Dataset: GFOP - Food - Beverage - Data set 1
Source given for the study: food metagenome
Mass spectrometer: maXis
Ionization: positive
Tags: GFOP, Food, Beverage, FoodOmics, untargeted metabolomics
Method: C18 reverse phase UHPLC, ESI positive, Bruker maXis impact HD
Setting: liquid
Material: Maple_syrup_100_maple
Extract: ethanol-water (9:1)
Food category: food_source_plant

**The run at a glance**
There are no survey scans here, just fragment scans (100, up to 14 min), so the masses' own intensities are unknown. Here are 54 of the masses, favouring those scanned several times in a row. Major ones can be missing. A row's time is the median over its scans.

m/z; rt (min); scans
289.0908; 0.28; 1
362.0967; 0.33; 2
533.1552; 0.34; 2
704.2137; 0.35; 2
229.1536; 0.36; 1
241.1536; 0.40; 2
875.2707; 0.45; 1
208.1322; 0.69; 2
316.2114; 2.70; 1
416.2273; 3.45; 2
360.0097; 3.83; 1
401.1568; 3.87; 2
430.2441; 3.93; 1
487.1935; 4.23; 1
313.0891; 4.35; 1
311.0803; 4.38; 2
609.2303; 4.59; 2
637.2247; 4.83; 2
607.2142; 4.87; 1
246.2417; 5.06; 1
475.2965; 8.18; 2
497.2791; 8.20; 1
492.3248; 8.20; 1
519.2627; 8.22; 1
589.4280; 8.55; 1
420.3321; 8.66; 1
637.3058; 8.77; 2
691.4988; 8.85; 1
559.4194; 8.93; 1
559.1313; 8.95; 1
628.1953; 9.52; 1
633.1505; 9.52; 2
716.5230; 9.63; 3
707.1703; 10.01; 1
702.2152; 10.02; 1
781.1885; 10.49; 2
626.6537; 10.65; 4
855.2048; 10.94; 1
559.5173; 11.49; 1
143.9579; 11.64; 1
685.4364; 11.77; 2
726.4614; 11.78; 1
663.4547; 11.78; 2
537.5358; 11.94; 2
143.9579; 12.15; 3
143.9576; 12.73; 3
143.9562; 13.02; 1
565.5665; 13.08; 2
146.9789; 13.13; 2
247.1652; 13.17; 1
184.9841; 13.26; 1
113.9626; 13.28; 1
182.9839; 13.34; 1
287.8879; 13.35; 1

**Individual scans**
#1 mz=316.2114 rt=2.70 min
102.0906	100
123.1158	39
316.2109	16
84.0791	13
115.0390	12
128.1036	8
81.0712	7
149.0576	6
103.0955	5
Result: Likely formula C16H29NO5 ([M+H]+, ion C16H30NO5+). Estimated probability 0.91. Likely class: Fatty Acyls.
Possible structures for C16H29NO5 [M+H]+ (probability):
COC(=O)CCC(=O)OCCN1C(C)(C)CC(O)CC1(C)C: 11%
CC1(C)CC(OC(=O)CCCC(=O)O)CC(C)(C)N1CCO (in silico): 3%
COC(=O)CCC(=O)OC1CC(C)(C)N(CCO)C(C)(C)C1 (in silico): 3%
other: 83%
Annotated peaks:
102.0906 C5H12NO+
115.0390 C5H7O3+
123.1158 C9H15+ loss of C7H15NO5
316.2109 C16H30NO5+ precursor

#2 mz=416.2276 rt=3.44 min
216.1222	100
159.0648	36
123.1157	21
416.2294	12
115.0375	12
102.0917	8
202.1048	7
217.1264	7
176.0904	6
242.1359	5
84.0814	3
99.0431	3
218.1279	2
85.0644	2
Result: Likely formula C20H33NO8 ([M+H]+, ion C20H34NO8+). Estimated probability 0.98.
Possible structures for C20H33NO8 [M+H]+ (probability):
COC(=O)CCC(=O)OCCN1C(C)(C)CC(OC(=O)CCC(=O)O)CC1(C)C (in silico): 17%
other: 83%
Annotated peaks:
102.0917 C5H12NO+
159.0648 C7H11O4+
216.1222 C10H18NO4+
416.2294 C20H34NO8+ precursor

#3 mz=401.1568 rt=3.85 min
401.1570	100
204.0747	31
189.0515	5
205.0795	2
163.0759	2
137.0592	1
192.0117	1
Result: Likely formula C20H26O7 ([M+Na]+, ion C20H26NaO7+). Estimated probability 0.96.
Possible structures for C20H26O7 [M+Na]+ (probability):
4,7,9,9'-Tetrahydroxy-3,3'-dimethoxy-8-O-4'-neolignan, COc1cc(C(O)C(CO)Oc2ccc(CCCO)cc2OC)ccc1O: 48%
other: 52%
Annotated peaks:
137.0592 C8H9O2+
163.0759 C10H11O2+
189.0515 C9H10NaO3+
204.0747 C10H13NaO3+•
401.1570 C20H26NaO7+ precursor

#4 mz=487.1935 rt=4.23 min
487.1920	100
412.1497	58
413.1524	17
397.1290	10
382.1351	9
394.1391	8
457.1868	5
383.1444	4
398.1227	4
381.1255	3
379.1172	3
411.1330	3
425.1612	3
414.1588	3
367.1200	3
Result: Likely formula C24H32O9 ([M+Na]+, ion C24H32NaO9+). Estimated probability 0.95. Likely class: 2-arylbenzofuran flavonoids.
Possible structures for C24H32O9 [M+Na]+ (probability):
COc1cc(C2Oc3c(OC)cc(CCCO)cc3C2CO)cc(OC)c1OC(CO)CO: 49%
COc1cc(CC=Cc2cc(OC)c(OCC(O)CO)c(OC)c2)ccc1OCC(O)CO: 6%
COc1cc(C2Oc3c(OC)cc(CCCO)cc3C2CO)cc(CO)c1OC(CO)CO: 4%
other: 41%
Annotated peaks:
383.1444 C20H24NaO6+ loss of C4H8O3
487.1920 C24H32NaO9+ precursor

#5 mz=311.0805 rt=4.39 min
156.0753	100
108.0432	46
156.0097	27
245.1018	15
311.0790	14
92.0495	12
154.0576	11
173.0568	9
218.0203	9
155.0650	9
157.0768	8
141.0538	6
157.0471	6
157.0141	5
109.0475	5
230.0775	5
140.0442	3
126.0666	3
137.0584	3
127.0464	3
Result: Likely Sulfadimethoxine, COc1cc(NS(=O)(=O)c2ccc(N)cc2)nc(OC)n1 (C12H14N4O4S, [M+H]+).

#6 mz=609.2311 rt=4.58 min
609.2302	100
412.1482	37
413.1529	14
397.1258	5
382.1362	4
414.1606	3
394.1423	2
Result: [M+Na]+ of C31H38O11; best candidate, uncertain: COc1cc(C(O)C(CO)Oc2c(OC)cc(C3Oc4c(OC)cc(CCCO)cc4C3CO)cc2OC)ccc1O. Estimated probability 0.56. Likely class: 2-arylbenzofuran flavonoids.
Possible structures for C31H38O11 [M+Na]+ (probability):
COc1cc(C(O)C(CO)Oc2c(OC)cc(C3Oc4c(OC)cc(CCCO)cc4C3CO)cc2OC)ccc1O: 56%
COc1cc(CC2COC(c3cc(OC)c(OC(CO)C(O)c4ccc(O)c(OC)c4)c(OC)c3)C2CO)ccc1O: 9%
COc1ccc(C(O)C(CO)Oc2c(OC)cc(C3Oc4c(OC)cc(CCCO)cc4C3CO)cc2OC)cc1O: 6%
COc1cc(C(O)C(CO)Oc2c(OC)cc(C3OC(CO)c4cc(CCCO)cc(OC)c43)cc2OC)ccc1O: 5%
other: 24%
Annotated peaks:
382.1362 C20H23NaO6+•
412.1482 C21H25NaO7+•
609.2302 C31H38NaO11+ precursor

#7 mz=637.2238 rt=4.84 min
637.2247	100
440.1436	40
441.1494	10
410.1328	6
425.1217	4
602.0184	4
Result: Likely formula C32H38O12 ([M+Na]+, ion C32H38NaO12+). Estimated probability 0.98. Likely class: Furanoid lignans.
Possible structures for C32H38O12 [M+Na]+ (probability):
buddlenol C, COc1cc(C(O)C(CO)Oc2c(OC)cc(C3OCC4C(c5cc(OC)c(O)c(OC)c5)OCC34)cc2OC)ccc1O: 43%
COc1cc(C(O)C(OC)Oc2c(OC)cc(C3OCC4C(c5cc(OC)c(O)c(OC)c5)OCC34)cc2OC)ccc1O: 11%
COc1cc(C2OCC3C(c4cc(OC)c(OC(CO)C(O)c5cccc(O)c5OC)c(OC)c4)OCC23)cc(OC)c1O: 7%
COc1ccc(C(O)C(CO)Oc2c(OC)cc(C3OCC4C(c5cc(OC)c(O)c(OC)c5)OCC34)cc2OC)cc1O: 7%
COc1cc(C(O)C(CO)Oc2c(OC)cc(C3OC(c4cc(OC)c(O)c(OC)c4)C4COCC34)cc2OC)ccc1O: 3%
other: 29%
Annotated peaks:
410.1328 C21H23NaO7+•
440.1436 C22H25NaO8+•
637.2247 C32H38NaO12+ precursor

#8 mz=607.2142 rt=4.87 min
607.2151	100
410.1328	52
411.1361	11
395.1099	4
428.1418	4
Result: Likely formula C31H36O11 ([M+Na]+, ion C31H36NaO11+). Estimated probability 0.96. Likely class: Furanoid lignans.
Possible structures for C31H36O11 [M+Na]+ (probability):
buddlenol B, COc1cc(C(O)C(CO)Oc2c(OC)cc(C3Oc4c(OC)cc(C=CCO)cc4C3CO)cc2OC)ccc1O: 25%
Hedyotol C, COc1cc(C(O)C(CO)Oc2c(OC)cc(C3OCC4C(c5ccc(O)c(OC)c5)OCC34)cc2OC)ccc1O: 23%
other: 52%
Annotated peaks:
395.1099 C20H20NaO7+
410.1328 C21H23NaO7+•
607.2151 C31H36NaO11+ precursor

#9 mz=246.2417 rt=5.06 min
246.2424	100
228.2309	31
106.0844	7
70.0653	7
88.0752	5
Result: Likely formula C14H31NO2 ([M+H]+, ion C14H32NO2+). Estimated probability 0.83.
Possible structures (probability):
2-[decyl(2-hydroxyethyl)amino]ethanol, CCCCCCCCCCN(CCO)CCO as [M+H]+: 15%
Myristic acid, CCCCCCCCCCCCCC(=O)O as [M+NH4]+: 3%
other: 82%
Annotated peaks:
70.0653 C4H8N+
88.0752 C4H10NO+ loss of C10H22O
228.2309 C14H30NO+ loss of H2O
246.2424 C14H32NO2+ precursor

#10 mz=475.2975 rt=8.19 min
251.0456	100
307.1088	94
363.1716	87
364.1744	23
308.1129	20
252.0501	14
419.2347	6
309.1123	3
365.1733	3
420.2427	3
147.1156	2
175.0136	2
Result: Likely formula C28H43O4P ([M+H]+, ion C28H44O4P+). Estimated probability 0.90. Likely class: Organic phosphoric acids and derivatives.
Annotated peaks:
251.0456 C12H12O4P+
307.1088 C16H20O4P+ loss of C12H24
363.1716 C20H28O4P+ loss of C8H16
419.2347 C24H36O4P+ loss of C4H8

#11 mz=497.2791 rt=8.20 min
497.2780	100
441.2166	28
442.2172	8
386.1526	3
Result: Comes out with scan 10, and together they fit one molecule, C28H43O4P, as [M+H]+ there and [M+Na]+ here. [M+Na]+ of C28H43O4P; best candidate, uncertain: bis(2,4-ditert-butylphenyl) hydrogen phosphate, CC(C)(C)c1ccc(OP(=O)(O)Oc2ccc(C(C)(C)C)cc2C(C)(C)C)c(C(C)(C)C)c1. Estimated probability 0.51. Likely class: Organic phosphoric acids and derivatives. Another ion of the same compound would help confirm this.
Annotated peaks:
441.2166 C24H35NaO4P+ loss of C4H8
497.2780 C28H43NaO4P+ precursor

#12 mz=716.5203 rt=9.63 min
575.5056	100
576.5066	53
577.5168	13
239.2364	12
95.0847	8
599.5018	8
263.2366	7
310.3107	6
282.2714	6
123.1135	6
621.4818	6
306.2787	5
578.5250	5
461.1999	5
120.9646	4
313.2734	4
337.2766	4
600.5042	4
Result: phosphatidylethanolamine; PE 34:2; C39H74NO8P; [M+H]+.
Annotated peaks:
95.0847 C7H11+
239.2364 C16H31O+
263.2366 C18H31O+
306.2787 C20H36NO+
310.3107 C20H40NO+
313.2734 C19H37O3+
575.5056 C37H67O4+ loss of C2H8NO4P
577.5168 C37H69O4+ loss of C2H6NO4P
621.4818 C34H70O7P+ loss of C5H5NO

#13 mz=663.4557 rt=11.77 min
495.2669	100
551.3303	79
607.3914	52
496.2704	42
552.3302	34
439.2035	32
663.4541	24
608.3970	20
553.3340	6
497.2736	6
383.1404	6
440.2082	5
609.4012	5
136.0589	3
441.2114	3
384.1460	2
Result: Putatively Tris(2,4-di-tert-butylphenyl)phosphate (C42H63O4P, [M+H]+): CC(C)(C)c1ccc(OP(=O)(Oc2ccc(C(C)(C)C)cc2C(C)(C)C)Oc2ccc(C(C)(C)C)cc2C(C)(C)C)c(C(C)(C)C)c1. Compound class: Organic acids and derivatives / Organic phosphoric acids and derivatives.
Annotated peaks:
383.1404 C22H24O4P+
439.2035 C26H32O4P+
495.2669 C30H40O4P+ loss of C12H24
551.3303 C34H48O4P+ loss of C8H16
607.3914 C38H56O4P+ loss of C4H8
663.4541 C42H64O4P+ precursor

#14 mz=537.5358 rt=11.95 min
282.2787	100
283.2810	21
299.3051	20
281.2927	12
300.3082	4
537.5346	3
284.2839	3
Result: Tentatively N-[2-(hexadecanoylamino)ethyl]hexadecanamide, CCCCCCCCCCCCCCCC(=O)NCCNC(=O)CCCCCCCCCCCCCCC or a related isomer (C34H68N2O2, [M+H]+). Estimated probability 0.68. Likely class: Fatty Acyls.
Annotated peaks:
282.2787 C18H36NO+
299.3051 C18H39N2O+
537.5346 C34H69N2O2+ precursor

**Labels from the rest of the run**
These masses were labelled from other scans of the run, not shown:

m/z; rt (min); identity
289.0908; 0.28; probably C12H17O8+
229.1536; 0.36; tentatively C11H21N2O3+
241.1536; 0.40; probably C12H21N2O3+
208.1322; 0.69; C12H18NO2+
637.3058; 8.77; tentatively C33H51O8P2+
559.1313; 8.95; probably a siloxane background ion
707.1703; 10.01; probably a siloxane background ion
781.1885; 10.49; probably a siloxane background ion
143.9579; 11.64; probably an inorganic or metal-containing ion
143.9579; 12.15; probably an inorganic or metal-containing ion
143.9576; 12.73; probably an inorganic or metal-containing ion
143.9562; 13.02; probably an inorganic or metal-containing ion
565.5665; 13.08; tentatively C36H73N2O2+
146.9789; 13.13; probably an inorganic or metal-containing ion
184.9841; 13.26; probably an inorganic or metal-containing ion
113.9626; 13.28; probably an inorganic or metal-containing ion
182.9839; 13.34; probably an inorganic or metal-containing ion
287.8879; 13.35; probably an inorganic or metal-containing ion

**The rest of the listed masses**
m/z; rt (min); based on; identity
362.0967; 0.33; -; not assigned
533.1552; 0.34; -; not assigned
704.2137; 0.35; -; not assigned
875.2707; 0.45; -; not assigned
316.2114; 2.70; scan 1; probably C16H29NO5 [M+H]+
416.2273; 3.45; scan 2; probably C20H33NO8 [M+H]+
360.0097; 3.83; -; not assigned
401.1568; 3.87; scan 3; probably C20H26O7 [M+Na]+
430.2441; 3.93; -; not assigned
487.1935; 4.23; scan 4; probably C24H32O9 [M+Na]+
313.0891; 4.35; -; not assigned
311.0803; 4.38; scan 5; likely Sulfadimethoxine, C12H14N4O4S [M+H]+, often an added standard
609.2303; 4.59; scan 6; tentatively COc1cc(C(O)C(CO)Oc2c(OC)cc(C3Oc4c(OC)cc(CCCO)cc4C3CO)cc2OC)ccc1O, C31H38O11 [M+Na]+
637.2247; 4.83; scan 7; probably C32H38O12 [M+Na]+
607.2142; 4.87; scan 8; probably C31H36O11 [M+Na]+
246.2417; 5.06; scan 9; probably C14H31NO2 [M+H]+
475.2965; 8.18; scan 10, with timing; probably [M+H]+ of the molecule that gives 497.2791 (C28H43O4P), usually a lab contaminant
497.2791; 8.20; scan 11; tentatively bis(2,4-ditert-butylphenyl) hydrogen phosphate, C28H43O4P [M+Na]+, usually a lab contaminant
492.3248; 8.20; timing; probably [M+NH4]+ of the molecule that gives 497.2791 (C28H43O4P), usually a lab contaminant
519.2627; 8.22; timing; probably [M+2Na-H]+ of the molecule that gives 497.2791 (C28H43O4P), usually a lab contaminant
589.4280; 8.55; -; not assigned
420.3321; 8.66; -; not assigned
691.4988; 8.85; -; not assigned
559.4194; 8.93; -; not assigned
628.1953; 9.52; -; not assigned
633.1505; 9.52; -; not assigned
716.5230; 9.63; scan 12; PE 34:2, C39H74NO8P [M+H]+
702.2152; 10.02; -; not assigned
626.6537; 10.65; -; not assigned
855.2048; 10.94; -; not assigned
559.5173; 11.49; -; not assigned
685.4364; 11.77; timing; probably [M+Na]+ of the molecule that gives 663.4547 (putatively Tris(2,4-di-tert-butylphenyl)phosphate), usually a lab contaminant
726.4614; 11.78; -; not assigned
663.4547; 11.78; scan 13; putatively Tris(2,4-di-tert-butylphenyl)phosphate, C42H63O4P [M+H]+, usually a lab contaminant
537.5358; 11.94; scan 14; tentatively N-[2-(hexadecanoylamino)ethyl]hexadecanamide or an isomer, C34H68N2O2 [M+H]+, usually a lab contaminant
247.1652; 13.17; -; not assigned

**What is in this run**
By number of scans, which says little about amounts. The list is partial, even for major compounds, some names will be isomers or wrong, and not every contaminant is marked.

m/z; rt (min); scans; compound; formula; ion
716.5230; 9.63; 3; PE 34:2; C39H74NO8P; [M+H]+
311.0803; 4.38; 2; likely Sulfadimethoxine, often an added standard; C12H14N4O4S; [M+H]+
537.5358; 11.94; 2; tentatively N-[2-(hexadecanoylamino)ethyl]hexadecanamide or an isomer, usually a lab contaminant; C34H68N2O2; [M+H]+
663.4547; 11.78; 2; putatively Tris(2,4-di-tert-butylphenyl)phosphate, usually a lab contaminant; C42H63O4P; [M+H]+
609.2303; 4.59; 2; tentatively COc1cc(C(O)C(CO)Oc2c(OC)cc(C3Oc4c(OC)cc(CCCO)cc4C3CO)cc2OC)ccc1O; C31H38O11; [M+Na]+
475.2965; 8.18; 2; tentatively bis(2,4-ditert-butylphenyl) hydrogen phosphate, usually a lab contaminant; C28H43O4P; probably [M+H]+